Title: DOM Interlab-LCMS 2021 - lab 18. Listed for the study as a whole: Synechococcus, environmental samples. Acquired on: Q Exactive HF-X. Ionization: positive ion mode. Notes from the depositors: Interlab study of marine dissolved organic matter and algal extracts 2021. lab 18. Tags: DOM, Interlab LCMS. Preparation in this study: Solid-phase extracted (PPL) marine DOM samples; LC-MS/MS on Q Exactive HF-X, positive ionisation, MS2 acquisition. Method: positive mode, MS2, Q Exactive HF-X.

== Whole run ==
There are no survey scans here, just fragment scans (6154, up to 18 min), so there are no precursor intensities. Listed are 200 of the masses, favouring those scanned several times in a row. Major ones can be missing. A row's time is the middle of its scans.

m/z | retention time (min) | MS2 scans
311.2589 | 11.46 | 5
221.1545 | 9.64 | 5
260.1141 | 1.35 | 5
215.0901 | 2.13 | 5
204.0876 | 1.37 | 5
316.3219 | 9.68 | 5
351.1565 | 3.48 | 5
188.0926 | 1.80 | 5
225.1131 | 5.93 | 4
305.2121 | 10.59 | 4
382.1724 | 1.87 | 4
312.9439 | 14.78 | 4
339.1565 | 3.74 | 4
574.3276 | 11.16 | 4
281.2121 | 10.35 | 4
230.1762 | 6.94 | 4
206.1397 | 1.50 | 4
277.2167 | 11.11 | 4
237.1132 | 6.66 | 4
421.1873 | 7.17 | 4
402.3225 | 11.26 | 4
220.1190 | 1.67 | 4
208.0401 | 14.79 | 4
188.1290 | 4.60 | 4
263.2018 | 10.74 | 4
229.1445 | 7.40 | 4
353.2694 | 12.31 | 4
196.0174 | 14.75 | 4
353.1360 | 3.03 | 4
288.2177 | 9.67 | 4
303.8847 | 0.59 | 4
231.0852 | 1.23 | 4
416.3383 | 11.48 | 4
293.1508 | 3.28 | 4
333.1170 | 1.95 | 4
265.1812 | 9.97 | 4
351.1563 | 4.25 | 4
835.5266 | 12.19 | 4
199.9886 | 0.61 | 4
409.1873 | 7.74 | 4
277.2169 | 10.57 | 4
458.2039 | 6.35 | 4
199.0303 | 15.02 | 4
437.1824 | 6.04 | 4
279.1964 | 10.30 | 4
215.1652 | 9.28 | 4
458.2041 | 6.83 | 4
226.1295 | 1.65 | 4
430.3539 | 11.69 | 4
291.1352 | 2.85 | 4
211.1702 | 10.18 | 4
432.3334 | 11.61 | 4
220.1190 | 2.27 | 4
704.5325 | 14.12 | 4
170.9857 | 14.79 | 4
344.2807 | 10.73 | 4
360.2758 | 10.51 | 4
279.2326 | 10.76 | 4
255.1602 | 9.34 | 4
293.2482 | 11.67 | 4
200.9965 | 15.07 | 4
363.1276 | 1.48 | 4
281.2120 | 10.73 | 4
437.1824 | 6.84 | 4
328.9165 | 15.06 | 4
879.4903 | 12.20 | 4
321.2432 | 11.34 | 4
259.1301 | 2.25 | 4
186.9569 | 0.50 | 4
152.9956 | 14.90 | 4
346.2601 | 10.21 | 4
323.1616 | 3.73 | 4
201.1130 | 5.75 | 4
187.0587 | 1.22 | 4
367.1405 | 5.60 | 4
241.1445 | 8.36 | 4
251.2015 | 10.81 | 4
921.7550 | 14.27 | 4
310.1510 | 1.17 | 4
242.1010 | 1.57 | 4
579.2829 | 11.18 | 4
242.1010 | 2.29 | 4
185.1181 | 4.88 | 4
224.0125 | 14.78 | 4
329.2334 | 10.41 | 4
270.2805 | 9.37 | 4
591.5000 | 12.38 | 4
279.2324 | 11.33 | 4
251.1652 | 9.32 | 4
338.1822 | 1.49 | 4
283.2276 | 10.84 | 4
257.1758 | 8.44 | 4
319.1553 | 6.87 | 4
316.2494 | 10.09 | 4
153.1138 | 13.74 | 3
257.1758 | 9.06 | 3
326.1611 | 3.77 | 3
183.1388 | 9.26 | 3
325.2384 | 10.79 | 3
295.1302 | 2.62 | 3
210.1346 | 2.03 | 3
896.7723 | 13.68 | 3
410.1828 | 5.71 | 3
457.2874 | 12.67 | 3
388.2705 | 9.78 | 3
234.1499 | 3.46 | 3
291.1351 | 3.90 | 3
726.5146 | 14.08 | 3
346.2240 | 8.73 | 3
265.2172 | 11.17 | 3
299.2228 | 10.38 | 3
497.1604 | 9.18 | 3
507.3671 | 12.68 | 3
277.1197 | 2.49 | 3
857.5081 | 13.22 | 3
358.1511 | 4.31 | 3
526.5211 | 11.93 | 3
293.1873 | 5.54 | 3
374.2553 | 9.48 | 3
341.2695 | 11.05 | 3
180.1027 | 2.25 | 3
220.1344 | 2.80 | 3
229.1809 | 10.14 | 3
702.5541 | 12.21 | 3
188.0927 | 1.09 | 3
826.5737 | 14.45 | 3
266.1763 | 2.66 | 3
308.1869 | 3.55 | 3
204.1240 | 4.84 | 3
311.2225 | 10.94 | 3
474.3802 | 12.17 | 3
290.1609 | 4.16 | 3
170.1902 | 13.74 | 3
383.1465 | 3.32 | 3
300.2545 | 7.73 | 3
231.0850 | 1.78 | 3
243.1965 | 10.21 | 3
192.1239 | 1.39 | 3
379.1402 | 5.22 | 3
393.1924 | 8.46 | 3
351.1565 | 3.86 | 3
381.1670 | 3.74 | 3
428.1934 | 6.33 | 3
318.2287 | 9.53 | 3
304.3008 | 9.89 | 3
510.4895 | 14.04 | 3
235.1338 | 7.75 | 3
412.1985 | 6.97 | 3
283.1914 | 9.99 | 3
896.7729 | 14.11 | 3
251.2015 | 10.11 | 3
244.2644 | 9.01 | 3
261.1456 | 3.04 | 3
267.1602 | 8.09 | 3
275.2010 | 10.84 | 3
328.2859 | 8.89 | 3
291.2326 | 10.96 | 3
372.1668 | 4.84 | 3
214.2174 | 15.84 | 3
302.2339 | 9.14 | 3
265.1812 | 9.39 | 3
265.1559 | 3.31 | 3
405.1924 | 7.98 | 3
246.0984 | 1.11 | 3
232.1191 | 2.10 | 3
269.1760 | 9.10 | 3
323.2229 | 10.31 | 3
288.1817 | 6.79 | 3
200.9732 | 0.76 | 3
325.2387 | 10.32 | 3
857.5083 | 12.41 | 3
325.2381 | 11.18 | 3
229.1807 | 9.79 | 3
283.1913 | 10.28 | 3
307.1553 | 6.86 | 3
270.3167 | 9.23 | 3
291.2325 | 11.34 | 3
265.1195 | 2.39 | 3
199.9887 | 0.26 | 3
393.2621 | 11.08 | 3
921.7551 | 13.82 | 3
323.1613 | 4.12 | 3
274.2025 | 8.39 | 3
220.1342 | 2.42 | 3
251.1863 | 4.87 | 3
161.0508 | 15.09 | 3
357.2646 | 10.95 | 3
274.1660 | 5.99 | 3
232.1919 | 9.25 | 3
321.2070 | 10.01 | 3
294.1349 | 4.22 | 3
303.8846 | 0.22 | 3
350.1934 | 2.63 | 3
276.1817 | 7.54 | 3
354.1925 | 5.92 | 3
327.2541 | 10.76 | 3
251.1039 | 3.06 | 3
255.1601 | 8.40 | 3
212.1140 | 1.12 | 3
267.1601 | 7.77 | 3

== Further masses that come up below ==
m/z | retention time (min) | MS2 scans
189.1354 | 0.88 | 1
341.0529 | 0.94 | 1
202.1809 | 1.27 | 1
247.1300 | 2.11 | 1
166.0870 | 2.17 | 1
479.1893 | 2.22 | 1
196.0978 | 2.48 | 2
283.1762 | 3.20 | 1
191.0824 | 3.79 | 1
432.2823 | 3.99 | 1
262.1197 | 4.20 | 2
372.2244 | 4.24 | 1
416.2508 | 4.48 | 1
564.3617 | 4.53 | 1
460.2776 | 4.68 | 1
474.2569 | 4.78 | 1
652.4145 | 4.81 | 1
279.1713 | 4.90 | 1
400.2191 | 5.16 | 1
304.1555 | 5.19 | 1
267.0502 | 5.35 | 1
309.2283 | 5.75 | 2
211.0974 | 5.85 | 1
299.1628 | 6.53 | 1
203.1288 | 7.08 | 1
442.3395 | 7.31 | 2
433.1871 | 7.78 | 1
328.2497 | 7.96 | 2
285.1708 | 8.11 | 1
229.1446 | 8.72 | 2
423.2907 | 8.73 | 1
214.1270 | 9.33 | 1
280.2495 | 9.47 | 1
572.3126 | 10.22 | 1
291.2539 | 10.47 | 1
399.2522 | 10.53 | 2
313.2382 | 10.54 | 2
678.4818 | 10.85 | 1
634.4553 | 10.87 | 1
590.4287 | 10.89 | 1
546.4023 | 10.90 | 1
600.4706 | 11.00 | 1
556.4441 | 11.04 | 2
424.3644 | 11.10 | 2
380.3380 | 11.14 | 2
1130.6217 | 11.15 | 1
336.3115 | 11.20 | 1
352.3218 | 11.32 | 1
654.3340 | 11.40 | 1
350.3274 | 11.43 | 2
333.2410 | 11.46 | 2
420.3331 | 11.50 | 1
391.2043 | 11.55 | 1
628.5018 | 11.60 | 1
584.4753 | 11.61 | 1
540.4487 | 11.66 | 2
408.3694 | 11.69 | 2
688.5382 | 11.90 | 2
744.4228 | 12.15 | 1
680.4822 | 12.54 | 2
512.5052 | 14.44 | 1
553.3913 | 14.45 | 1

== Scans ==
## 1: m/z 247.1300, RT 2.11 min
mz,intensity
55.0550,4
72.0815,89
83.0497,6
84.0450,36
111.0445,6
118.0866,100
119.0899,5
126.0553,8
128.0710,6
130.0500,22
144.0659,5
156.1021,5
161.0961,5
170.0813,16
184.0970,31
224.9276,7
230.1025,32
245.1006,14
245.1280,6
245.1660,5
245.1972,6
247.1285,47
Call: Tentatively gamma-glutamylvaline, CC(C)C(NC(=O)CCC(N)C(=O)O)C(=O)O (C10H18N2O5, [M+H]+). Likely class: Carboxylic acids and derivatives.
Structure candidates for C10H18N2O5 [M+H]+, most likely first: gamma-glutamylvaline, CC(C)C(NC(=O)CCC(N)C(=O)O)C(=O)O, p=68%; 2-amino-5-[[(1S)-1-carboxybutyl]amino]-5-oxopentanoic acid, CCCC(NC(=O)CCC(N)C(=O)O)C(=O)O, p=4%; not listed, p=28%
Peak assignments: m/z 247.1285 C10H19N2O5+ (precursor); m/z 230.1025 C10H16NO5+ loss of NH3; m/z 184.0970 C9H14NO3+ loss of CH5NO2; m/z 170.0813 C8H12NO3+ loss of C2H7NO2; m/z 156.1021 C8H14NO2+ loss of C2H5NO3; m/z 144.0659 C6H10NO3+; m/z 130.0500 C5H8NO3+; m/z 128.0710 C6H10NO2+; m/z 126.0553 C6H8NO2+; m/z 118.0866 C5H12NO2+; m/z 111.0445 C6H7O2+; m/z 84.0450 C4H6NO+; m/z 83.0497 C5H7O+; m/z 72.0815 C4H10N+; m/z 55.0550 C4H7+

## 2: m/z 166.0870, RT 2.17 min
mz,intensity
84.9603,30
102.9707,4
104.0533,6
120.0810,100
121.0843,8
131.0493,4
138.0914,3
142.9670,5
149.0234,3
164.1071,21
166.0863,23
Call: [M+H]+ of C9H11NO2, probably Phenylalanine, NC(Cc1ccccc1)C(=O)O.
Structure candidates for C9H11NO2 [M+H]+, most likely first: Phenylalanine, NC(Cc1ccccc1)C(=O)O, p=80%; not listed, p=20%
Peak assignments: m/z 166.0863 C9H12NO2+ (precursor); m/z 120.0810 C8H10N+ phenylalanine immonium

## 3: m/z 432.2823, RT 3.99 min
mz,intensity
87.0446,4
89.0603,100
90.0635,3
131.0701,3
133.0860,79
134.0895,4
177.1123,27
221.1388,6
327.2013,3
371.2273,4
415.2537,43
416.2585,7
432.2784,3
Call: [M+NH4]+ of C18H38O10, probably Nonaethylene glycol, OCCOCCOCCOCCOCCOCCOCCOCCOCCO. Likely class: Organooxygen compounds.
Structure candidates for C18H38O10 [M+NH4]+, most likely first: Nonaethylene glycol, OCCOCCOCCOCCOCCOCCOCCOCCOCCO, p=87%; not listed, p=13%
Peak assignments: m/z 432.2784 C18H42NO10+ (precursor); m/z 415.2537 C18H39O10+ loss of NH3; m/z 371.2273 C16H35O9+ from *OCCOCCOCCOCCOCCOCCOCCOCCO; m/z 221.1388 C10H21O5+ from *CCOCCOCCOCCOCCO; m/z 177.1123 C8H17O4+ from *CCOCCOCCOCCO; m/z 133.0860 C6H13O3+ from *CCOCCOCCO; m/z 89.0603 C4H9O2+ from *CCOCCO; m/z 87.0446 C4H7O2+

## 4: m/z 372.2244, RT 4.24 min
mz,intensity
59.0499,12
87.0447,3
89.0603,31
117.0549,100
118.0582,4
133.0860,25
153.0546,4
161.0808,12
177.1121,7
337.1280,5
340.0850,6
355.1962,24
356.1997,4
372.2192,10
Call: [M+NH4]+ of C15H30O9, probably COC(=O)COCCOCCOCCOCCOCCOCCO. Likely class: Carboxylic acids and derivatives.
Structure candidates for C15H30O9 [M+NH4]+, most likely first: COC(=O)COCCOCCOCCOCCOCCOCCO, p=71%; O=C(O)CCOCCOCCOCCOCCOCCOCCO, p=5%; not listed, p=24%
Peak assignments: m/z 372.2192 C15H34NO9+ (precursor); m/z 355.1962 C15H31O9+ loss of NH3; m/z 177.1121 C8H17O4+ from *CCOCCOCCOCCO; m/z 161.0808 C7H13O4+; m/z 153.0546 C8H9O3+; m/z 133.0860 C6H13O3+ from *CCOCCOCCO; m/z 117.0549 C5H9O3+; m/z 89.0603 C4H9O2+ from *CCOCCO; m/z 59.0499 C3H7O+

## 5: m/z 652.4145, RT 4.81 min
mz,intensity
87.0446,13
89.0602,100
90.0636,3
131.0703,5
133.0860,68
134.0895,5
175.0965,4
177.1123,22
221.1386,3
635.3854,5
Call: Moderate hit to HO-PEG14-OH, OCCOCCOCCOCCOCCOCCOCCOCCOCCOCCOCCOCCOCCOCCO; C28H58O15 as [M+NH4]+. The formula is firmer than the structure.
Peak assignments: m/z 635.3854 C28H59O15+ loss of NH3; m/z 221.1386 C10H21O5+; m/z 177.1123 C8H17O4+; m/z 175.0965 C8H15O4+; m/z 133.0860 C6H13O3+; m/z 131.0703 C6H11O3+; m/z 89.0602 C4H9O2+; m/z 87.0446 C4H7O2+

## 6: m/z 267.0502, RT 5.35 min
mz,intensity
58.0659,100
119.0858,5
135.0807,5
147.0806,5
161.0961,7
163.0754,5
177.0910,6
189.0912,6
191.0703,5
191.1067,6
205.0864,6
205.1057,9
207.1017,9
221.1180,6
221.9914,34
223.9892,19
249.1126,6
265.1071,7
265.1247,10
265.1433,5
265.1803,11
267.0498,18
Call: [M+H]+ of C12H15BrN2; a weak lead is 5-Bromo-DMT, CN(C)CCc1c[nH]c2ccc(Br)cc12 or something close to it. Likely class: Indoles and derivatives.
Structure candidates for C12H15BrN2 [M+H]+, most likely first: 5-Bromo-DMT, CN(C)CCc1c[nH]c2ccc(Br)cc12, p=35%; 2-(6-bromo-1H-indol-3-yl)-N,N-dimethylethanamine, CN(C)CCc1c[nH]c2cc(Br)ccc12, p=5%; not listed, p=60%
Peak assignments: m/z 267.0498 C12H16BrN2+ (precursor); m/z 221.9914 C10H9BrN+ loss of C2H7N; m/z 119.0858 C9H11+; m/z 58.0659 C3H8N+

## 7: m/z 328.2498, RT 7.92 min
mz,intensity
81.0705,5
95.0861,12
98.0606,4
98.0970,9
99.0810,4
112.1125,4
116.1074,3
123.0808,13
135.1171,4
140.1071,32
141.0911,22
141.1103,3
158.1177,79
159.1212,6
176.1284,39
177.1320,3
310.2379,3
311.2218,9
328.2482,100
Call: [M+H]+ of C18H33NO4; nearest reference CC(C)CC1NC(=O)CCCCCCCC(C)OC(=O)CC1O, or a close isomer.
Peak assignments: m/z 328.2482 C18H34NO4+ (precursor); m/z 310.2379 C18H32NO3+ loss of H2O; m/z 176.1284 C8H18NO3+; m/z 158.1177 C8H16NO2+; m/z 140.1071 C8H14NO+; m/z 135.1171 C10H15+; m/z 123.0808 C8H11O+; m/z 116.1074 C6H14NO+; m/z 112.1125 C7H14N+

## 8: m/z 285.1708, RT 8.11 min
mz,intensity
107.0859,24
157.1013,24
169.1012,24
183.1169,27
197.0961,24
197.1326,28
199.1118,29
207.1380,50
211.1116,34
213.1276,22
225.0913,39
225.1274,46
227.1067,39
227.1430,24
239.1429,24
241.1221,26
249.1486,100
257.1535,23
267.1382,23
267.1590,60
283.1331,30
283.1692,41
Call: Tentatively Dihydroartemisinin, CC1CCC2C(C)C(O)OC3OC4(C)CCC1C32OO4 (C15H24O5, [M+H]+).
Structure candidates for C15H24O5 [M+H]+, most likely first: Dihydroartemisinin, CC1CCC2C(C)C(O)OC3OC4(C)CCC1C32OO4, p=56%; CC1CCC2C(C)C(O)OC3OCC4(C)CC1C32OO4, p=14%; COC1OC2OC3(C)CC4C(C)CCC(C1C)C24OO3, p=5%; not listed, p=25%
Peak assignments: m/z 267.1590 C15H23O4+ loss of H2O; m/z 249.1486 C15H21O3+ loss of 2 H2O; m/z 213.1276 C15H17O+; m/z 207.1380 C13H19O2+ loss of C2H6O3; m/z 199.1118 C14H15O+; m/z 197.0961 C14H13O+; m/z 183.1169 C14H15+; m/z 169.1012 C13H13+; m/z 157.1013 C12H13+; m/z 107.0859 C8H11+

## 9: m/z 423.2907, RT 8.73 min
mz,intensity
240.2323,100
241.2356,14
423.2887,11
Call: [M+H]+ of C20H42N2O5S; probably CCCCCCCCCCCC(=O)NCCC[N+](C)(C)CC(O)CS(=O)(=O)[O-] or a near isomer. Likely class: Fatty Acyls.
Peak assignments: m/z 423.2887 C20H43N2O5S+ (precursor); m/z 240.2323 C15H30NO+

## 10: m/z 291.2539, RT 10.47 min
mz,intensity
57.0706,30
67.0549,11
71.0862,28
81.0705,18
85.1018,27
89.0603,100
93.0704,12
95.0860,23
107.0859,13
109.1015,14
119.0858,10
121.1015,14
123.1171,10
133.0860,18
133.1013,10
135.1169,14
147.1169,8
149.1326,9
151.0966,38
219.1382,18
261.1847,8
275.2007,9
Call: [M+H]+ of C16H34O4; a weak lead is 2-[2-(2-decoxyethoxy)ethoxy]ethanol, CCCCCCCCCCOCCOCCOCCO or something close to it.
Structure candidates for C16H34O4 [M+H]+, most likely first: 2-[2-(2-decoxyethoxy)ethoxy]ethanol, CCCCCCCCCCOCCOCCOCCO, p=43%; not listed, p=57%
Peak assignments: m/z 151.0966 C6H15O4+; m/z 149.1326 C11H17+; m/z 147.1169 C11H15+; m/z 135.1169 C10H15+; m/z 133.1013 C10H13+; m/z 123.1171 C9H15+; m/z 119.0858 C9H11+; m/z 109.1015 C8H13+; m/z 107.0859 C8H11+; m/z 95.0860 C7H11+; m/z 93.0704 C7H9+; m/z 85.1018 C6H13+; m/z 81.0705 C6H9+; m/z 71.0862 C5H11+; m/z 67.0549 C5H7+; m/z 57.0706 C4H9+

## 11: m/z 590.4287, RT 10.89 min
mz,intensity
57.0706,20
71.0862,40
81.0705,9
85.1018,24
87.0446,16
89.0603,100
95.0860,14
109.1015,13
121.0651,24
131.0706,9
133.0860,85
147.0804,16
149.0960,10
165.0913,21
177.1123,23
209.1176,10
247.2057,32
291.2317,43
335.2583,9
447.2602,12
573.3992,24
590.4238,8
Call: [M+NH4]+ of C31H56O9; a weak lead is CCCCCCCCCc1ccc(OCCOCCOCCOCCOCCOCCOCCOCCO)cc1 or something close to it. Likely class: Phenol ethers.
Structure candidates for C31H56O9 [M+NH4]+, most likely first: CCCCCCCCCc1ccc(OCCOCCOCCOCCOCCOCCOCCOCCO)cc1, p=30%; CCCCCCC(C)(C)c1ccc(OCCOCCOCCOCCOCCOCCOCCOCCO)cc1, p=20%; not listed, p=50%
Peak assignments: m/z 590.4238 C31H60NO9+ (precursor); m/z 573.3992 C31H57O9+ loss of NH3; m/z 447.2602 C22H39O9+; m/z 291.2317 C19H31O2+; m/z 247.2057 C17H27O+; m/z 209.1176 C12H17O3+; m/z 165.0913 C10H13O2+; m/z 149.0960 C10H13O+; m/z 147.0804 C10H11O+; m/z 131.0706 C6H11O3+; m/z 121.0651 C8H9O+; m/z 109.1015 C8H13+; m/z 95.0860 C7H11+; m/z 87.0446 C4H7O2+; m/z 85.1018 C6H13+; m/z 81.0705 C6H9+; m/z 71.0862 C5H11+; m/z 57.0706 C4H9+

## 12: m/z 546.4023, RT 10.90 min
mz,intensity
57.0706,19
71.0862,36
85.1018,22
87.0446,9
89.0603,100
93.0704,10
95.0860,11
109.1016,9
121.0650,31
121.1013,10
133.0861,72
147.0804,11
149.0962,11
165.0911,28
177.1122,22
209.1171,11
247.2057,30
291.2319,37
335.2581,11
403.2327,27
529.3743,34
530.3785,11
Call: [M+NH4]+ of C29H52O8; a weak lead is CCCCCCCCCc1ccc(OCCOCCOCCOCCOCCOCCOCCO)cc1 or something close to it. Likely class: Benzene and substituted derivatives.
Structure candidates for C29H52O8 [M+NH4]+, most likely first: CCCCCCCCCc1ccc(OCCOCCOCCOCCOCCOCCOCCO)cc1, p=22%; CCCCCCC(C)(C)c1ccc(OCCOCCOCCOCCOCCOCCOCCO)cc1, p=18%; not listed, p=60%
Peak assignments: m/z 529.3743 C29H53O8+ loss of NH3; m/z 403.2327 C20H35O8+; m/z 291.2319 C19H31O2+; m/z 247.2057 C17H27O+; m/z 209.1171 C12H17O3+; m/z 165.0911 C10H13O2+; m/z 149.0962 C10H13O+; m/z 147.0804 C10H11O+; m/z 121.0650 C8H9O+; m/z 109.1016 C8H13+; m/z 95.0860 C7H11+; m/z 93.0704 C7H9+; m/z 87.0446 C4H7O2+; m/z 85.1018 C6H13+; m/z 71.0862 C5H11+; m/z 57.0706 C4H9+

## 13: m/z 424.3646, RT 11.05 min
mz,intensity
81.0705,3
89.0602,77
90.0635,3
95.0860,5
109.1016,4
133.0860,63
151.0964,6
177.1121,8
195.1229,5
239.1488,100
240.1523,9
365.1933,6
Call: [M+NH4]+ of C22H46O6; probably Laureth-5, CCCCCCCCCCCCOCCOCCOCCOCCOCCO or a near isomer. Likely class: Organooxygen compounds.
Structure candidates for C22H46O6 [M+NH4]+, most likely first: Laureth-5, CCCCCCCCCCCCOCCOCCOCCOCCOCCO, p=48%; CCCCCCCCCCC(C)OCCOCCOCCOCCOCCO, p=17%; CCCCCCCCCC(CC)OCCOCCOCCOCCOCCO, p=9%; CCCCCCCC(CCCC)OCCOCCOCCOCCOCCO, p=4%; not listed, p=22%
Peak assignments: m/z 239.1488 C10H23O6+; m/z 195.1229 C8H19O5+; m/z 151.0964 C6H15O4+; m/z 109.1016 C8H13+; m/z 95.0860 C7H11+

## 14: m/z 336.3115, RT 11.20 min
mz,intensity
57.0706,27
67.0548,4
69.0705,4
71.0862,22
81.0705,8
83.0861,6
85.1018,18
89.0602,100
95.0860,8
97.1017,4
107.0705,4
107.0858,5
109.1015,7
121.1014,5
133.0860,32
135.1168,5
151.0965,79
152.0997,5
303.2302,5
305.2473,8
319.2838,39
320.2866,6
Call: [M+NH4]+ of C18H38O4; a weak lead is Triethylene Glycol Monododecyl Ether, CCCCCCCCCCCCOCCOCCOCCO or something close to it.
Peak assignments: m/z 319.2838 C18H39O4+ loss of NH3; m/z 151.0965 C6H15O4+; m/z 135.1168 C10H15+; m/z 109.1015 C8H13+; m/z 107.0858 C8H11+; m/z 107.0705 C4H11O3+; m/z 97.1017 C7H13+; m/z 95.0860 C7H11+; m/z 85.1018 C6H13+; m/z 83.0861 C6H11+; m/z 81.0705 C6H9+; m/z 71.0862 C5H11+; m/z 69.0705 C5H9+; m/z 57.0706 C4H9+

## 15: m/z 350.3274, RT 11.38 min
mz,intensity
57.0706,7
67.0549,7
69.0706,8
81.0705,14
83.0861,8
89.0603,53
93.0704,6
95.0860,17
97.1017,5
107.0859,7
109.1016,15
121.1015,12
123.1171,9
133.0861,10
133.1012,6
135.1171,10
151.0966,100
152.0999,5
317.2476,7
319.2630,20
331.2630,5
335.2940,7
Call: [M+NH4]+ of C19H40O4; a weak lead is 2-[2-(2-tridecoxyethoxy)ethoxy]ethanol, CCCCCCCCCCCCCOCCOCCOCCO or something close to it.
Structure candidates for C19H40O4 [M+NH4]+, most likely first: 2-[2-(2-tridecoxyethoxy)ethoxy]ethanol, CCCCCCCCCCCCCOCCOCCOCCO, p=38%; 2-[2-(2-tridecan-2-yloxyethoxy)ethoxy]ethanol, CCCCCCCCCCCC(C)OCCOCCOCCO, p=5%; 2-[2-[2-(11-methyldodecoxy)ethoxy]ethoxy]ethanol, CC(C)CCCCCCCCCCOCCOCCOCCO, p=4%; not listed, p=53%
Peak assignments: m/z 151.0966 C6H15O4+; m/z 135.1171 C10H15+; m/z 133.1012 C10H13+; m/z 123.1171 C9H15+; m/z 109.1016 C8H13+; m/z 107.0859 C8H11+; m/z 97.1017 C7H13+; m/z 95.0860 C7H11+; m/z 93.0704 C7H9+; m/z 83.0861 C6H11+; m/z 81.0705 C6H9+; m/z 69.0706 C5H9+; m/z 67.0549 C5H7+; m/z 57.0706 C4H9+

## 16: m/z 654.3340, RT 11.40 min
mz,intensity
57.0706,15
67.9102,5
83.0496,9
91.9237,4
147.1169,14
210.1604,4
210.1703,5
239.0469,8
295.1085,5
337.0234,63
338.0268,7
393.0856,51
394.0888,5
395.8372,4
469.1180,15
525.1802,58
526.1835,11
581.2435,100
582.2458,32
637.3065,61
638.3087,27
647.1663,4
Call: Tentatively CC(C)(C)c1ccc(OP2(=O)OCC3(CO2)COP(=O)(Oc2ccc(C(C)(C)C)cc2C(C)(C)C)OC3)c(C(C)(C)C)c1 (C33H50O8P2, [M+NH4]+). This scan alone may not settle the call.
Structure candidates for C33H50O8P2 [M+NH4]+, most likely first: CC(C)(C)c1ccc(OP2(=O)OCC3(CO2)COP(=O)(Oc2ccc(C(C)(C)C)cc2C(C)(C)C)OC3)c(C(C)(C)C)c1, p=60%; not listed, p=40%
Peak assignments: m/z 637.3065 C33H51O8P2+ loss of NH3; m/z 581.2435 C29H43O8P2+ loss of C4H11N; m/z 525.1802 C25H35O8P2+; m/z 469.1180 C21H27O8P2+; m/z 393.0856 C15H23O8P2+; m/z 337.0234 C11H15O8P2+; m/z 239.0469 C11H12O4P+; m/z 147.1169 C11H15+; m/z 83.0496 C5H7O+; m/z 57.0706 C4H9+

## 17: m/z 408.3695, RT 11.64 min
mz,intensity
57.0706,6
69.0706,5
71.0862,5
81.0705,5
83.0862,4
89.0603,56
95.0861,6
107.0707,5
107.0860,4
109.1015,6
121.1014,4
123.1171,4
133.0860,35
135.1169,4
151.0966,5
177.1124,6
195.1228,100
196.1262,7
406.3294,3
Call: [M+NH4]+ of C22H46O5; a weak lead is 2-[2-[2-(2-tetradecoxyethoxy)ethoxy]ethoxy]ethanol, CCCCCCCCCCCCCCOCCOCCOCCOCCO or something close to it. Likely class: Organooxygen compounds.
Peak assignments: m/z 195.1228 C8H19O5+; m/z 151.0966 C6H15O4+; m/z 123.1171 C9H15+; m/z 109.1015 C8H13+; m/z 107.0707 C4H11O3+; m/z 95.0861 C7H11+; m/z 83.0862 C6H11+; m/z 81.0705 C6H9+; m/z 71.0862 C5H11+; m/z 69.0706 C5H9+; m/z 57.0706 C4H9+

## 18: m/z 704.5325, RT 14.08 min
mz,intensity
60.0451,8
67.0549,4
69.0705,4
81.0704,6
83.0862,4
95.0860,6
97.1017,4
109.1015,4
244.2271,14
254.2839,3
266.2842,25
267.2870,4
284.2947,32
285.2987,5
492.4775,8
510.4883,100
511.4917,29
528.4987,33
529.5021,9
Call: [M+H]+ of C38H73NO10; a weak lead is Alpha-Galactouronosylceramide II, CCCCCCCCCCCCCCCC(O)C(COC1OC(C(=O)O)C(O)C(O)C1O)NC(=O)C(O)CCCCCCCCCCCC or something close to it. Likely class: Sphingolipids.
Peak assignments: m/z 528.4987 C32H66NO4+; m/z 510.4883 C32H64NO3+; m/z 492.4775 C32H62NO2+; m/z 284.2947 C18H38NO+; m/z 266.2842 C18H36N+; m/z 244.2271 C14H30NO2+; m/z 109.1015 C8H13+; m/z 95.0860 C7H11+; m/z 81.0704 C6H9+; m/z 67.0549 C5H7+; m/z 60.0451 C2H6NO+

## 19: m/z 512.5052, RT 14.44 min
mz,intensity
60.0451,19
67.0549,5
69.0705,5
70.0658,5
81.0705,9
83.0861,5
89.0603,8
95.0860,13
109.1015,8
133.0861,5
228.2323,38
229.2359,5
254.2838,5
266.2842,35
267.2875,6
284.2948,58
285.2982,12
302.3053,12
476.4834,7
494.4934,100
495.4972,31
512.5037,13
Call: C32H65NO3, [M+H]+: Cer 32:0;O2 or an isomer (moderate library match).
Peak assignments: m/z 512.5037 C32H66NO3+ (precursor); m/z 494.4934 C32H64NO2+ loss of H2O; m/z 476.4834 C32H62NO+ loss of 2 H2O; m/z 302.3053 C18H40NO2+; m/z 284.2948 C18H38NO+; m/z 266.2842 C18H36N+; m/z 254.2838 C17H36N+; m/z 228.2323 C14H30NO+; m/z 109.1015 C8H13+; m/z 95.0860 C7H11+

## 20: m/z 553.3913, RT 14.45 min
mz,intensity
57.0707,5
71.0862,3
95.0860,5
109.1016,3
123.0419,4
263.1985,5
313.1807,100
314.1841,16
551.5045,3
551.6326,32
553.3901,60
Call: [M+Na]+ of C30H58O5S; probably CCCCCCCCCCCCOC(=O)CCSCCC(=O)OCCCCCCC(O)CCCCC or a near isomer. Likely class: Carboxylic acids and derivatives. Another ion of the same compound would help confirm this.
Peak assignments: m/z 553.3901 C30H58NaO5S+ (precursor); m/z 313.1807 C15H30NaO3S+; m/z 263.1985 C15H28NaO2+; m/z 95.0860 C7H11+; m/z 57.0707 C4H9+

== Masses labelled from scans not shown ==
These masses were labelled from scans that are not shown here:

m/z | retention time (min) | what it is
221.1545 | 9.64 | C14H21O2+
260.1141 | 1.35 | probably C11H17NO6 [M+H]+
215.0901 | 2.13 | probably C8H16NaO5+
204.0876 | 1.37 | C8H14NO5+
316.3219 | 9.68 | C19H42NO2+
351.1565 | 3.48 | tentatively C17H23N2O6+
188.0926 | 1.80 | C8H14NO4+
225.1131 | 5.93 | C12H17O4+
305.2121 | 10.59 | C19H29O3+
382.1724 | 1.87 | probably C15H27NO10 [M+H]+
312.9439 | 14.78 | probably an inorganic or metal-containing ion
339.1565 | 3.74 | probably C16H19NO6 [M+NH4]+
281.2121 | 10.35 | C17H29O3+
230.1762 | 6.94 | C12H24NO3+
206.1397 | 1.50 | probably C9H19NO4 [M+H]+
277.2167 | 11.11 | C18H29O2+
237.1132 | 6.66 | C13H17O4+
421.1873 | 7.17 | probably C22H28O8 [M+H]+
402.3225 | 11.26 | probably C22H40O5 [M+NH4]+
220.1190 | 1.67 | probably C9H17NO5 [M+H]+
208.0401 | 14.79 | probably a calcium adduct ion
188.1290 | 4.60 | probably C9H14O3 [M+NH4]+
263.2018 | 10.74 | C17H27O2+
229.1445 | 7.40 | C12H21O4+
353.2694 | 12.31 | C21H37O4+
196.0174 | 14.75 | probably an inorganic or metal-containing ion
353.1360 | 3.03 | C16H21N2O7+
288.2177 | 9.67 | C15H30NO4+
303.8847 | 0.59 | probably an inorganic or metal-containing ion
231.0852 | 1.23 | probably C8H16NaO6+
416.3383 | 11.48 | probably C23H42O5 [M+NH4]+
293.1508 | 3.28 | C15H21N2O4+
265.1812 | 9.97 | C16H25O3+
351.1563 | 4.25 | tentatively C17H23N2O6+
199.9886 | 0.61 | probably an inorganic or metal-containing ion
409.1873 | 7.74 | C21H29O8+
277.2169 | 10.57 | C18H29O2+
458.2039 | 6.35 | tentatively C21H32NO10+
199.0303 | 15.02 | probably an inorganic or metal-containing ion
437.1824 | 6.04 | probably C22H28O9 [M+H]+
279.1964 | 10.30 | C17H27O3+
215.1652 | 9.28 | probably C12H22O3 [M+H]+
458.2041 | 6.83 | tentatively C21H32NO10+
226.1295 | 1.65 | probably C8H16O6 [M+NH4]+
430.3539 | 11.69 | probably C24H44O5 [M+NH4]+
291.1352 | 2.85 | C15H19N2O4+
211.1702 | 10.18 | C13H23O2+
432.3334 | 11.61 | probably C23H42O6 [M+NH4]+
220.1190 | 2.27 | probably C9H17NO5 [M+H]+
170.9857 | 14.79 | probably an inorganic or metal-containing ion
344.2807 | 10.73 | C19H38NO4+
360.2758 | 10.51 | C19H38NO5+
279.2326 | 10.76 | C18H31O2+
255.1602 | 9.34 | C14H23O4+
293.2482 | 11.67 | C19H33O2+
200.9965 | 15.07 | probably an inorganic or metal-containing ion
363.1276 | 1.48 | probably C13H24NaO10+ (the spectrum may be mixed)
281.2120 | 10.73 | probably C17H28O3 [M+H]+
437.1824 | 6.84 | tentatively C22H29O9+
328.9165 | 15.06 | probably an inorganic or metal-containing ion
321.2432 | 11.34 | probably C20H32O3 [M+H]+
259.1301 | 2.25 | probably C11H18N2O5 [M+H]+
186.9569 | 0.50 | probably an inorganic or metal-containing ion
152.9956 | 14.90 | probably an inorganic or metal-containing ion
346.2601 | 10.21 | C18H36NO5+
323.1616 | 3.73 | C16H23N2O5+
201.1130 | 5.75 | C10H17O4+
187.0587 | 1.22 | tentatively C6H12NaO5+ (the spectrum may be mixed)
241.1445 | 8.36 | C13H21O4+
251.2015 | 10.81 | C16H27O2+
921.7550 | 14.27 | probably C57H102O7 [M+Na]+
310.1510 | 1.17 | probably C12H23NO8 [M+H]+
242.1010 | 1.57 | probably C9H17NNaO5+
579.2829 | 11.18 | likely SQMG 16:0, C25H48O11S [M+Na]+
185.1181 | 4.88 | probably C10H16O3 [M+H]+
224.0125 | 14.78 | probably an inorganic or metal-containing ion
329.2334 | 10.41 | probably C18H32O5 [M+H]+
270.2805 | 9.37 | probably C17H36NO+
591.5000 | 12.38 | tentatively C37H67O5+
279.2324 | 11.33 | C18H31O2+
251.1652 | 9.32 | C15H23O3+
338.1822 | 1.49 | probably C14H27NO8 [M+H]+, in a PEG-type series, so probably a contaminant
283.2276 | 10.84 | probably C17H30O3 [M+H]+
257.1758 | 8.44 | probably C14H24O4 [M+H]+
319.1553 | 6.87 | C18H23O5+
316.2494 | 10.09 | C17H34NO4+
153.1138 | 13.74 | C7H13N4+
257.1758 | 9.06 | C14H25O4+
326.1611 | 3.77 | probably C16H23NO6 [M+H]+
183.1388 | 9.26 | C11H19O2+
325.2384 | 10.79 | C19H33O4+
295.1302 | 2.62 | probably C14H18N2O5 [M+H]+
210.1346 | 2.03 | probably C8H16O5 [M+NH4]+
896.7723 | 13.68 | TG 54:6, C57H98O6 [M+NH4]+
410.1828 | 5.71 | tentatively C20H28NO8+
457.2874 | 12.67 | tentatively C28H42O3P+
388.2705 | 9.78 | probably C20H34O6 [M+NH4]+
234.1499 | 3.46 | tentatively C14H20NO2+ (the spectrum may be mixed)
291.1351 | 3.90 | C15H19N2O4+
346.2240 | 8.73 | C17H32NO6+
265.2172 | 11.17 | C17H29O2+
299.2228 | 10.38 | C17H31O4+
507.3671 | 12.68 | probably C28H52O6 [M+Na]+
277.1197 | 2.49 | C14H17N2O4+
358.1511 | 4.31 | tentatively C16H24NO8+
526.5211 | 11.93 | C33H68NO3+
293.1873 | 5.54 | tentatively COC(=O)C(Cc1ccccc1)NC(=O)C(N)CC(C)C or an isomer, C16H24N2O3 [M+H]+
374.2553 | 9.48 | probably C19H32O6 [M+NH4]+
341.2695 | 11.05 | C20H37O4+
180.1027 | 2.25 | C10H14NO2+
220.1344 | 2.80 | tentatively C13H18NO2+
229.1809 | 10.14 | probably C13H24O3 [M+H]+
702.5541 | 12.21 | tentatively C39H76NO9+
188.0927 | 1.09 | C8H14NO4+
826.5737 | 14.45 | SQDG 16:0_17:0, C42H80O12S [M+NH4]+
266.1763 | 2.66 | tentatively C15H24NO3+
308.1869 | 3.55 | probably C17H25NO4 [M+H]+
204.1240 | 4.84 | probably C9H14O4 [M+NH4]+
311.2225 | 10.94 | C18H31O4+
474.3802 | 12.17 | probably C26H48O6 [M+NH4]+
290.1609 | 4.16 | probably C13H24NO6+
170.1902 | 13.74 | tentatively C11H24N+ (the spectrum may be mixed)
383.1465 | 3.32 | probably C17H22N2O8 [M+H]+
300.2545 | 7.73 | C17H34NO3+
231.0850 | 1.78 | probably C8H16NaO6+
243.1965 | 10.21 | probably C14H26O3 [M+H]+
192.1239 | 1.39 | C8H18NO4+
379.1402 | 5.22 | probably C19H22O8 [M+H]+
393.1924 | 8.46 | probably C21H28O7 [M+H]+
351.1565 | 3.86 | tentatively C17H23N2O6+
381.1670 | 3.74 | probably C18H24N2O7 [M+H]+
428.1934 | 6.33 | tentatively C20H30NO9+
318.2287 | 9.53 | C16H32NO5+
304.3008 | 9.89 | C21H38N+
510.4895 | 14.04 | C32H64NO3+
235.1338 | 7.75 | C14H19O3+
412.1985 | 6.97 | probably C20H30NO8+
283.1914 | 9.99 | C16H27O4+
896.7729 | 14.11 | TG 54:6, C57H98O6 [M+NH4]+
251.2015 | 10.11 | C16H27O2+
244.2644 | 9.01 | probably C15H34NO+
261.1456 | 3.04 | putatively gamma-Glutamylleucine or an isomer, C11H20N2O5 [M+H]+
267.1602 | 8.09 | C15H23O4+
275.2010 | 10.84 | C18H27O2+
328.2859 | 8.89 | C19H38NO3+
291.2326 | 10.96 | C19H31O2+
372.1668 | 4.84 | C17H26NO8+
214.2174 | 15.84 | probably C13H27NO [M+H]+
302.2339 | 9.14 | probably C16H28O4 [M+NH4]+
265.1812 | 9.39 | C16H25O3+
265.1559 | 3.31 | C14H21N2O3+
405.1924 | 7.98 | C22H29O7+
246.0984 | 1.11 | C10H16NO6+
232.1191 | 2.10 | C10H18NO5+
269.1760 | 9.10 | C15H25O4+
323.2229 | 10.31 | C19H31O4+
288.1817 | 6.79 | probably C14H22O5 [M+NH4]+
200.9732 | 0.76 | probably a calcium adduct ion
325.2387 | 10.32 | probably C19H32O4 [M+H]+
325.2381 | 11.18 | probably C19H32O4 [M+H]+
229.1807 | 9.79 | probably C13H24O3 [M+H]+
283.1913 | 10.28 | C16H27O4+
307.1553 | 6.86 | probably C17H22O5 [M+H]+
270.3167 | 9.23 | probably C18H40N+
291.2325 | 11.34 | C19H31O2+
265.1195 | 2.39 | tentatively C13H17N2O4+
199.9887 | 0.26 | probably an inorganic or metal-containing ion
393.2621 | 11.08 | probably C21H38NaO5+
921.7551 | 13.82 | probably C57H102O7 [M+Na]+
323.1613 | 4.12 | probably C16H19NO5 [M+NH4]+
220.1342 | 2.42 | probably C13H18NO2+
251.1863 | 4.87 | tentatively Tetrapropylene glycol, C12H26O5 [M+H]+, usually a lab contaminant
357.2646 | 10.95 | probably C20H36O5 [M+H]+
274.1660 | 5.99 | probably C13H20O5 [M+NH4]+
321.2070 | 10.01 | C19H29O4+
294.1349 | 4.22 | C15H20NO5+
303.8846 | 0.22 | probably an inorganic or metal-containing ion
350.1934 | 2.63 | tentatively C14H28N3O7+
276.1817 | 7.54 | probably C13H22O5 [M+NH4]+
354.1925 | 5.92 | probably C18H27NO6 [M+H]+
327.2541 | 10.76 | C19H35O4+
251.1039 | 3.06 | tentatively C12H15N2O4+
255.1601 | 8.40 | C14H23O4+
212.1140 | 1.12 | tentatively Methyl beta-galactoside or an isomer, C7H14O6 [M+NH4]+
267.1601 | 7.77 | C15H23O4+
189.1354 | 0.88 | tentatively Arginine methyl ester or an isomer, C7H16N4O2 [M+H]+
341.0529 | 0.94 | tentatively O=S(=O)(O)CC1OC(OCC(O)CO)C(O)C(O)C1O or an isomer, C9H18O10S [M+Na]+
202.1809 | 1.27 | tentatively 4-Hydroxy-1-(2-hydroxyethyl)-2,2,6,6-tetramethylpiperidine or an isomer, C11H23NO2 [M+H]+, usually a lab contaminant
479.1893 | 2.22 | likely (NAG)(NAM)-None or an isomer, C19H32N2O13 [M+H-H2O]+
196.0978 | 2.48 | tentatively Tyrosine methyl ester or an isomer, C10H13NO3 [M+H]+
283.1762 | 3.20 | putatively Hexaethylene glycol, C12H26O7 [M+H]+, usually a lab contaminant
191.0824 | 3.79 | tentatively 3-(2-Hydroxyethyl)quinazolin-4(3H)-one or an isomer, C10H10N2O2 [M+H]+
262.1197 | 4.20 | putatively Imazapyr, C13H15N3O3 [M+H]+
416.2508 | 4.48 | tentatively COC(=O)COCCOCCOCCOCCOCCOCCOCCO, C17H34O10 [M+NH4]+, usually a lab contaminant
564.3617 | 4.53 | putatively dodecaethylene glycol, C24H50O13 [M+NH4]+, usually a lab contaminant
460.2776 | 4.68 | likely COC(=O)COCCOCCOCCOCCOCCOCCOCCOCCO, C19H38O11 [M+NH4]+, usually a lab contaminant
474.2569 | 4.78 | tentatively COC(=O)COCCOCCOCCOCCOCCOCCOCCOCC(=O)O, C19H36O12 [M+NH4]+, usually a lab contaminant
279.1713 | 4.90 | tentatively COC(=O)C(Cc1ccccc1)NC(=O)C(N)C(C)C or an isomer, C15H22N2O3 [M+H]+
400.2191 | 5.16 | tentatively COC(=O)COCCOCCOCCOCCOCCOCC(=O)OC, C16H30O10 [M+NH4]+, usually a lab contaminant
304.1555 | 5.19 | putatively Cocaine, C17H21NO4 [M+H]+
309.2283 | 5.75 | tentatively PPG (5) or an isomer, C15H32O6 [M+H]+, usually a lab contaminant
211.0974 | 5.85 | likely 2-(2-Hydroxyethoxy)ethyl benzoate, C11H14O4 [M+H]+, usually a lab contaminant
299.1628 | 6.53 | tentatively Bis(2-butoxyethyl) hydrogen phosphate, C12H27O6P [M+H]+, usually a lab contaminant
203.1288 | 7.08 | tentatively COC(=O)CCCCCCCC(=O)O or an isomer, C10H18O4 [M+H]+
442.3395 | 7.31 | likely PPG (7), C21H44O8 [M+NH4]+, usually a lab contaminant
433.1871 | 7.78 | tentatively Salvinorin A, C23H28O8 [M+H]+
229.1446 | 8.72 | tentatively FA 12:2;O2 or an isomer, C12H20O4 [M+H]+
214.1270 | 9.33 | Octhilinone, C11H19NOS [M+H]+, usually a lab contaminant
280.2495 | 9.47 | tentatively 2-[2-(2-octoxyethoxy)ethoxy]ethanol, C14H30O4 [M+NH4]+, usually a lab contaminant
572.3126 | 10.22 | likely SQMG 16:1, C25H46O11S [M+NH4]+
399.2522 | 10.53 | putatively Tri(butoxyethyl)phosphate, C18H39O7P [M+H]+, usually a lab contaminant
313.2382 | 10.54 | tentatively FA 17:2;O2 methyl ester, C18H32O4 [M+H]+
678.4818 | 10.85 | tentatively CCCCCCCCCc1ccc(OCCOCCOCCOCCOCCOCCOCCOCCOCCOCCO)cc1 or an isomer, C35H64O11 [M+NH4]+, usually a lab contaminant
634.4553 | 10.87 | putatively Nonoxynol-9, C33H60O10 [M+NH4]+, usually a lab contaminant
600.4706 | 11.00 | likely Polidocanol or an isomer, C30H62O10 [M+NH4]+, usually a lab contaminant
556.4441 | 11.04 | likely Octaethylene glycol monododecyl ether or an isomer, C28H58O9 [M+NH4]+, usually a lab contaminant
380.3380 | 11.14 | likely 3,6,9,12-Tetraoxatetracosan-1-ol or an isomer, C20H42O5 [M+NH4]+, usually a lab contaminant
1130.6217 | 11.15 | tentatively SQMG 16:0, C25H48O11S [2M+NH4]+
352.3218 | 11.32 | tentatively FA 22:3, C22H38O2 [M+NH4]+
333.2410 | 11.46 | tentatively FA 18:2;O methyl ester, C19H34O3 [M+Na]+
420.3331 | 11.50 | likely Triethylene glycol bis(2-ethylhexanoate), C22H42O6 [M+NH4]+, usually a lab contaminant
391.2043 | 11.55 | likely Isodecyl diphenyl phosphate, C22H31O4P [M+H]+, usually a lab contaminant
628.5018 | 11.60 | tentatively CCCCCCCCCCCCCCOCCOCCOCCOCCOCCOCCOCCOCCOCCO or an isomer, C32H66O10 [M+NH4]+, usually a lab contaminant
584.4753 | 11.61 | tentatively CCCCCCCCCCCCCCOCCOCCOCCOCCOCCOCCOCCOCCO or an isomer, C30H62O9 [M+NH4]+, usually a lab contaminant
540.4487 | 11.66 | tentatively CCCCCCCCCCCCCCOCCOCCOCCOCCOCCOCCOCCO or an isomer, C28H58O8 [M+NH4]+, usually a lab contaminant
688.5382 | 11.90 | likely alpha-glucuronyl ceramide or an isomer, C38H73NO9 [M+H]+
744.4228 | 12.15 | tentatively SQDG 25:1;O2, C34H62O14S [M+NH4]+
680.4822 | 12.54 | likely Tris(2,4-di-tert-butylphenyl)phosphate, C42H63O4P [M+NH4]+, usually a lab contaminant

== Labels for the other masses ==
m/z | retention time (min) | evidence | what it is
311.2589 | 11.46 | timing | probably [M+H]+ of the molecule that gives 333.2410 (tentatively FA 18:2;O methyl ester)
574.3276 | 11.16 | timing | probably [M+NH4]+ of the molecule that gives 579.2829 (likely SQMG 16:0)
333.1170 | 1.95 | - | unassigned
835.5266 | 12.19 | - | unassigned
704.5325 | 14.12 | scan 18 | tentatively Alpha-Galactouronosylceramide II or an isomer, C38H73NO10 [M+H]+
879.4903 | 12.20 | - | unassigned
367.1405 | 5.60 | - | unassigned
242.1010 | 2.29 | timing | probably [M+Na]+ of the molecule that gives 220.1190 (C9H17NO5)
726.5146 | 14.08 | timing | probably [M+Na]+ of the molecule that gives 704.5325 (tentatively Alpha-Galactouronosylceramide II or an isomer)
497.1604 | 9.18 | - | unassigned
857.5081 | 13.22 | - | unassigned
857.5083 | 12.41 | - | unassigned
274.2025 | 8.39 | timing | probably [M+NH4]+ of the molecule that gives 257.1758 (C14H24O4)
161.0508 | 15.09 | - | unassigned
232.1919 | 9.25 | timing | probably [M+NH4]+ of the molecule that gives 215.1652 (C12H22O3)
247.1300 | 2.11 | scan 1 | tentatively gamma-glutamylvaline, C10H18N2O5 [M+H]+
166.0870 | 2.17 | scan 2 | likely Phenylalanine, C9H11NO2 [M+H]+
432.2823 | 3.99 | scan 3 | likely Nonaethylene glycol, C18H38O10 [M+NH4]+, usually a lab contaminant
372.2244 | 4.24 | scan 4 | likely COC(=O)COCCOCCOCCOCCOCCOCCO, C15H30O9 [M+NH4]+, usually a lab contaminant
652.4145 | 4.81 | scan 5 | tentatively HO-PEG14-OH or an isomer, C28H58O15 [M+NH4]+, usually a lab contaminant
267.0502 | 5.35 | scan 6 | tentatively 5-Bromo-DMT or an isomer, C12H15BrN2 [M+H]+
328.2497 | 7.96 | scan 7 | tentatively CC(C)CC1NC(=O)CCCCCCCC(C)OC(=O)CC1O or an isomer, C18H33NO4 [M+H]+
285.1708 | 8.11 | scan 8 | tentatively Dihydroartemisinin, C15H24O5 [M+H]+
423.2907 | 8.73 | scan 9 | likely CCCCCCCCCCCC(=O)NCCC[N+](C)(C)CC(O)CS(=O)(=O)[O-] or an isomer, C20H42N2O5S [M+H]+, usually a lab contaminant
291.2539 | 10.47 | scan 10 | tentatively 2-[2-(2-decoxyethoxy)ethoxy]ethanol or an isomer, C16H34O4 [M+H]+, usually a lab contaminant
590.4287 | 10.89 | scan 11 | tentatively CCCCCCCCCc1ccc(OCCOCCOCCOCCOCCOCCOCCOCCO)cc1 or an isomer, C31H56O9 [M+NH4]+, usually a lab contaminant
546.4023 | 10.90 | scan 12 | tentatively CCCCCCCCCc1ccc(OCCOCCOCCOCCOCCOCCOCCO)cc1 or an isomer, C29H52O8 [M+NH4]+, usually a lab contaminant
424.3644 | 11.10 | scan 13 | likely Laureth-5 or an isomer, C22H46O6 [M+NH4]+, usually a lab contaminant
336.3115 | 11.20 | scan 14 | tentatively Triethylene Glycol Monododecyl Ether or an isomer, C18H38O4 [M+NH4]+, usually a lab contaminant
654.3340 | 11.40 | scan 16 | tentatively CC(C)(C)c1ccc(OP2(=O)OCC3(CO2)COP(=O)(Oc2ccc(C(C)(C)C)cc2C(C)(C)C)OC3)c(C(C)(C)C)c1, C33H50O8P2 [M+NH4]+, usually a lab contaminant
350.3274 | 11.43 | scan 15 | tentatively 2-[2-(2-tridecoxyethoxy)ethoxy]ethanol or an isomer, C19H40O4 [M+NH4]+, usually a lab contaminant
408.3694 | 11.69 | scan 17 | tentatively 2-[2-[2-(2-tetradecoxyethoxy)ethoxy]ethoxy]ethanol or an isomer, C22H46O5 [M+NH4]+, usually a lab contaminant
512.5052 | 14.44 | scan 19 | tentatively Cer 32:0;O2 or an isomer, C32H65NO3 [M+H]+
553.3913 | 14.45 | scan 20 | likely CCCCCCCCCCCCOC(=O)CCSCCC(=O)OCCCCCCC(O)CCCCC or an isomer, C30H58O5S [M+Na]+, usually a lab contaminant

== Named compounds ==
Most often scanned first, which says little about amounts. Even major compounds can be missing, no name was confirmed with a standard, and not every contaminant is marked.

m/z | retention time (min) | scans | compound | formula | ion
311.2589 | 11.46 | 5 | tentatively FA 18:2;O methyl ester | C19H34O3 | probably [M+H]+
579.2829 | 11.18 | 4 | likely SQMG 16:0 | C25H48O11S | [M+Na]+
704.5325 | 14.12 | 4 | tentatively Alpha-Galactouronosylceramide II or an isomer | C38H73NO10 | [M+H]+
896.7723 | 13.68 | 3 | TG 54:6 | C57H98O6 | [M+NH4]+
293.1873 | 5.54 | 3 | tentatively COC(=O)C(Cc1ccccc1)NC(=O)C(N)CC(C)C or an isomer | C16H24N2O3 | [M+H]+
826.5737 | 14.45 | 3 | SQDG 16:0_17:0 | C42H80O12S | [M+NH4]+
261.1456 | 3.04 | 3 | putatively gamma-Glutamylleucine or an isomer | C11H20N2O5 | [M+H]+
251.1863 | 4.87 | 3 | tentatively Tetrapropylene glycol, usually a lab contaminant | C12H26O5 | [M+H]+
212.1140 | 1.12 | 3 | tentatively Methyl beta-galactoside or an isomer | C7H14O6 | [M+NH4]+
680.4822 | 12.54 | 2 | likely Tris(2,4-di-tert-butylphenyl)phosphate, usually a lab contaminant | C42H63O4P | [M+NH4]+
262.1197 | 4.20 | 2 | putatively Imazapyr | C13H15N3O3 | [M+H]+
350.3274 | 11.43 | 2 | tentatively 2-[2-(2-tridecoxyethoxy)ethoxy]ethanol or an isomer, usually a lab contaminant | C19H40O4 | [M+NH4]+
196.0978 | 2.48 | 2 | tentatively Tyrosine methyl ester or an isomer | C10H13NO3 | [M+H]+
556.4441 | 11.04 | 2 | likely Octaethylene glycol monododecyl ether or an isomer, usually a lab contaminant | C28H58O9 | [M+NH4]+
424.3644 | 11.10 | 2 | likely Laureth-5 or an isomer, usually a lab contaminant | C22H46O6 | [M+NH4]+
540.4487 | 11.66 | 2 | tentatively CCCCCCCCCCCCCCOCCOCCOCCOCCOCCOCCOCCO or an isomer, usually a lab contaminant | C28H58O8 | [M+NH4]+
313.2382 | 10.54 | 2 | tentatively FA 17:2;O2 methyl ester | C18H32O4 | [M+H]+
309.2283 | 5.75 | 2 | tentatively PPG (5) or an isomer, usually a lab contaminant | C15H32O6 | [M+H]+
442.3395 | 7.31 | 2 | likely PPG (7), usually a lab contaminant | C21H44O8 | [M+NH4]+
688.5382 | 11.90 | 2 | likely alpha-glucuronyl ceramide or an isomer | C38H73NO9 | [M+H]+
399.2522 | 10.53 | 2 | putatively Tri(butoxyethyl)phosphate, usually a lab contaminant | C18H39O7P | [M+H]+
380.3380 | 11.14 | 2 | likely 3,6,9,12-Tetraoxatetracosan-1-ol or an isomer, usually a lab contaminant | C20H42O5 | [M+NH4]+
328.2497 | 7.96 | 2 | tentatively CC(C)CC1NC(=O)CCCCCCCC(C)OC(=O)CC1O or an isomer | C18H33NO4 | [M+H]+
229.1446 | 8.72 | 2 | tentatively FA 12:2;O2 or an isomer | C12H20O4 | [M+H]+
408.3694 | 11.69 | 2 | tentatively 2-[2-[2-(2-tetradecoxyethoxy)ethoxy]ethoxy]ethanol or an isomer, usually a lab contaminant | C22H46O5 | [M+NH4]+
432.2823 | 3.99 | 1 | likely Nonaethylene glycol, usually a lab contaminant | C18H38O10 | [M+NH4]+
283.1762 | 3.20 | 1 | putatively Hexaethylene glycol, usually a lab contaminant | C12H26O7 | [M+H]+
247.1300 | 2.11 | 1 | tentatively gamma-glutamylvaline | C10H18N2O5 | [M+H]+
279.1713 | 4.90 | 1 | tentatively COC(=O)C(Cc1ccccc1)NC(=O)C(N)C(C)C or an isomer | C15H22N2O3 | [M+H]+
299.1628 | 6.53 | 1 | tentatively Bis(2-butoxyethyl) hydrogen phosphate, usually a lab contaminant | C12H27O6P | [M+H]+
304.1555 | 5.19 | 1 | putatively Cocaine | C17H21NO4 | [M+H]+
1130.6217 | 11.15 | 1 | tentatively SQMG 16:0 | C25H48O11S | [2M+NH4]+
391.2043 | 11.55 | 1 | likely Isodecyl diphenyl phosphate, usually a lab contaminant | C22H31O4P | [M+H]+
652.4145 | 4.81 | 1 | tentatively HO-PEG14-OH or an isomer, usually a lab contaminant | C28H58O15 | [M+NH4]+
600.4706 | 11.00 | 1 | likely Polidocanol or an isomer, usually a lab contaminant | C30H62O10 | [M+NH4]+
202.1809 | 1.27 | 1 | tentatively 4-Hydroxy-1-(2-hydroxyethyl)-2,2,6,6-tetramethylpiperidine or an isomer, usually a lab contaminant | C11H23NO2 | [M+H]+
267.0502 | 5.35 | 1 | tentatively 5-Bromo-DMT or an isomer | C12H15BrN2 | [M+H]+
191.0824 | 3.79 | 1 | tentatively 3-(2-Hydroxyethyl)quinazolin-4(3H)-one or an isomer | C10H10N2O2 | [M+H]+
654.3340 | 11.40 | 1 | tentatively CC(C)(C)c1ccc(OP2(=O)OCC3(CO2)COP(=O)(Oc2ccc(C(C)(C)C)cc2C(C)(C)C)OC3)c(C(C)(C)C)c1, usually a lab contaminant | C33H50O8P2 | [M+NH4]+
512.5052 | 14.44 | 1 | tentatively Cer 32:0;O2 or an isomer | C32H65NO3 | [M+H]+
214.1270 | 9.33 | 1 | Octhilinone, usually a lab contaminant | C11H19NOS | [M+H]+
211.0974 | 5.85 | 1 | likely 2-(2-Hydroxyethoxy)ethyl benzoate, usually a lab contaminant | C11H14O4 | [M+H]+
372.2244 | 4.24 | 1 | likely COC(=O)COCCOCCOCCOCCOCCOCCO, usually a lab contaminant | C15H30O9 | [M+NH4]+
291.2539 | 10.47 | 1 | tentatively 2-[2-(2-decoxyethoxy)ethoxy]ethanol or an isomer, usually a lab contaminant | C16H34O4 | [M+H]+
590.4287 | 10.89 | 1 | tentatively CCCCCCCCCc1ccc(OCCOCCOCCOCCOCCOCCOCCOCCO)cc1 or an isomer, usually a lab contaminant | C31H56O9 | [M+NH4]+
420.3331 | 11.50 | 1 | likely Triethylene glycol bis(2-ethylhexanoate), usually a lab contaminant | C22H42O6 | [M+NH4]+
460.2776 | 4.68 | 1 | likely COC(=O)COCCOCCOCCOCCOCCOCCOCCOCCO, usually a lab contaminant | C19H38O11 | [M+NH4]+
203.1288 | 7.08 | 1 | tentatively COC(=O)CCCCCCCC(=O)O or an isomer | C10H18O4 | [M+H]+
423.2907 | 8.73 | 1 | likely CCCCCCCCCCCC(=O)NCCC[N+](C)(C)CC(O)CS(=O)(=O)[O-] or an isomer, usually a lab contaminant | C20H42N2O5S | [M+H]+
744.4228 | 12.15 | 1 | tentatively SQDG 25:1;O2 | C34H62O14S | [M+NH4]+
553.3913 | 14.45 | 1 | likely CCCCCCCCCCCCOC(=O)CCSCCC(=O)OCCCCCCC(O)CCCCC or an isomer, usually a lab contaminant | C30H58O5S | [M+Na]+
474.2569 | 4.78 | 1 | tentatively COC(=O)COCCOCCOCCOCCOCCOCCOCCOCC(=O)O, usually a lab contaminant | C19H36O12 | [M+NH4]+
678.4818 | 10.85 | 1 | tentatively CCCCCCCCCc1ccc(OCCOCCOCCOCCOCCOCCOCCOCCOCCOCCO)cc1 or an isomer, usually a lab contaminant | C35H64O11 | [M+NH4]+
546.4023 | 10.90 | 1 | tentatively CCCCCCCCCc1ccc(OCCOCCOCCOCCOCCOCCOCCO)cc1 or an isomer, usually a lab contaminant | C29H52O8 | [M+NH4]+
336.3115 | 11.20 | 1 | tentatively Triethylene Glycol Monododecyl Ether or an isomer, usually a lab contaminant | C18H38O4 | [M+NH4]+
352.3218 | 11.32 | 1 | tentatively FA 22:3 | C22H38O2 | [M+NH4]+
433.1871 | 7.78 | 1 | tentatively Salvinorin A | C23H28O8 | [M+H]+
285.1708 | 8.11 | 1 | tentatively Dihydroartemisinin | C15H24O5 | [M+H]+
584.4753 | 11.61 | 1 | tentatively CCCCCCCCCCCCCCOCCOCCOCCOCCOCCOCCOCCOCCO or an isomer, usually a lab contaminant | C30H62O9 | [M+NH4]+
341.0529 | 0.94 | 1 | tentatively O=S(=O)(O)CC1OC(OCC(O)CO)C(O)C(O)C1O or an isomer | C9H18O10S | [M+Na]+
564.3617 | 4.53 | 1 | putatively dodecaethylene glycol, usually a lab contaminant | C24H50O13 | [M+NH4]+
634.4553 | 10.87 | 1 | putatively Nonoxynol-9, usually a lab contaminant | C33H60O10 | [M+NH4]+
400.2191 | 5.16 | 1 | tentatively COC(=O)COCCOCCOCCOCCOCCOCC(=O)OC, usually a lab contaminant | C16H30O10 | [M+NH4]+
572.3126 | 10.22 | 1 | likely SQMG 16:1 | C25H46O11S | [M+NH4]+
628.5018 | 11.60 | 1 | tentatively CCCCCCCCCCCCCCOCCOCCOCCOCCOCCOCCOCCOCCOCCO or an isomer, usually a lab contaminant | C32H66O10 | [M+NH4]+
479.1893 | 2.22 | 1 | likely (NAG)(NAM)-None or an isomer | C19H32N2O13 | [M+H-H2O]+
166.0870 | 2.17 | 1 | likely Phenylalanine | C9H11NO2 | [M+H]+
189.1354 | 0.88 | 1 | tentatively Arginine methyl ester or an isomer | C7H16N4O2 | [M+H]+
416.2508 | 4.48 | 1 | tentatively COC(=O)COCCOCCOCCOCCOCCOCCOCCO, usually a lab contaminant | C17H34O10 | [M+NH4]+
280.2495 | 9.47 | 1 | tentatively 2-[2-(2-octoxyethoxy)ethoxy]ethanol, usually a lab contaminant | C14H30O4 | [M+NH4]+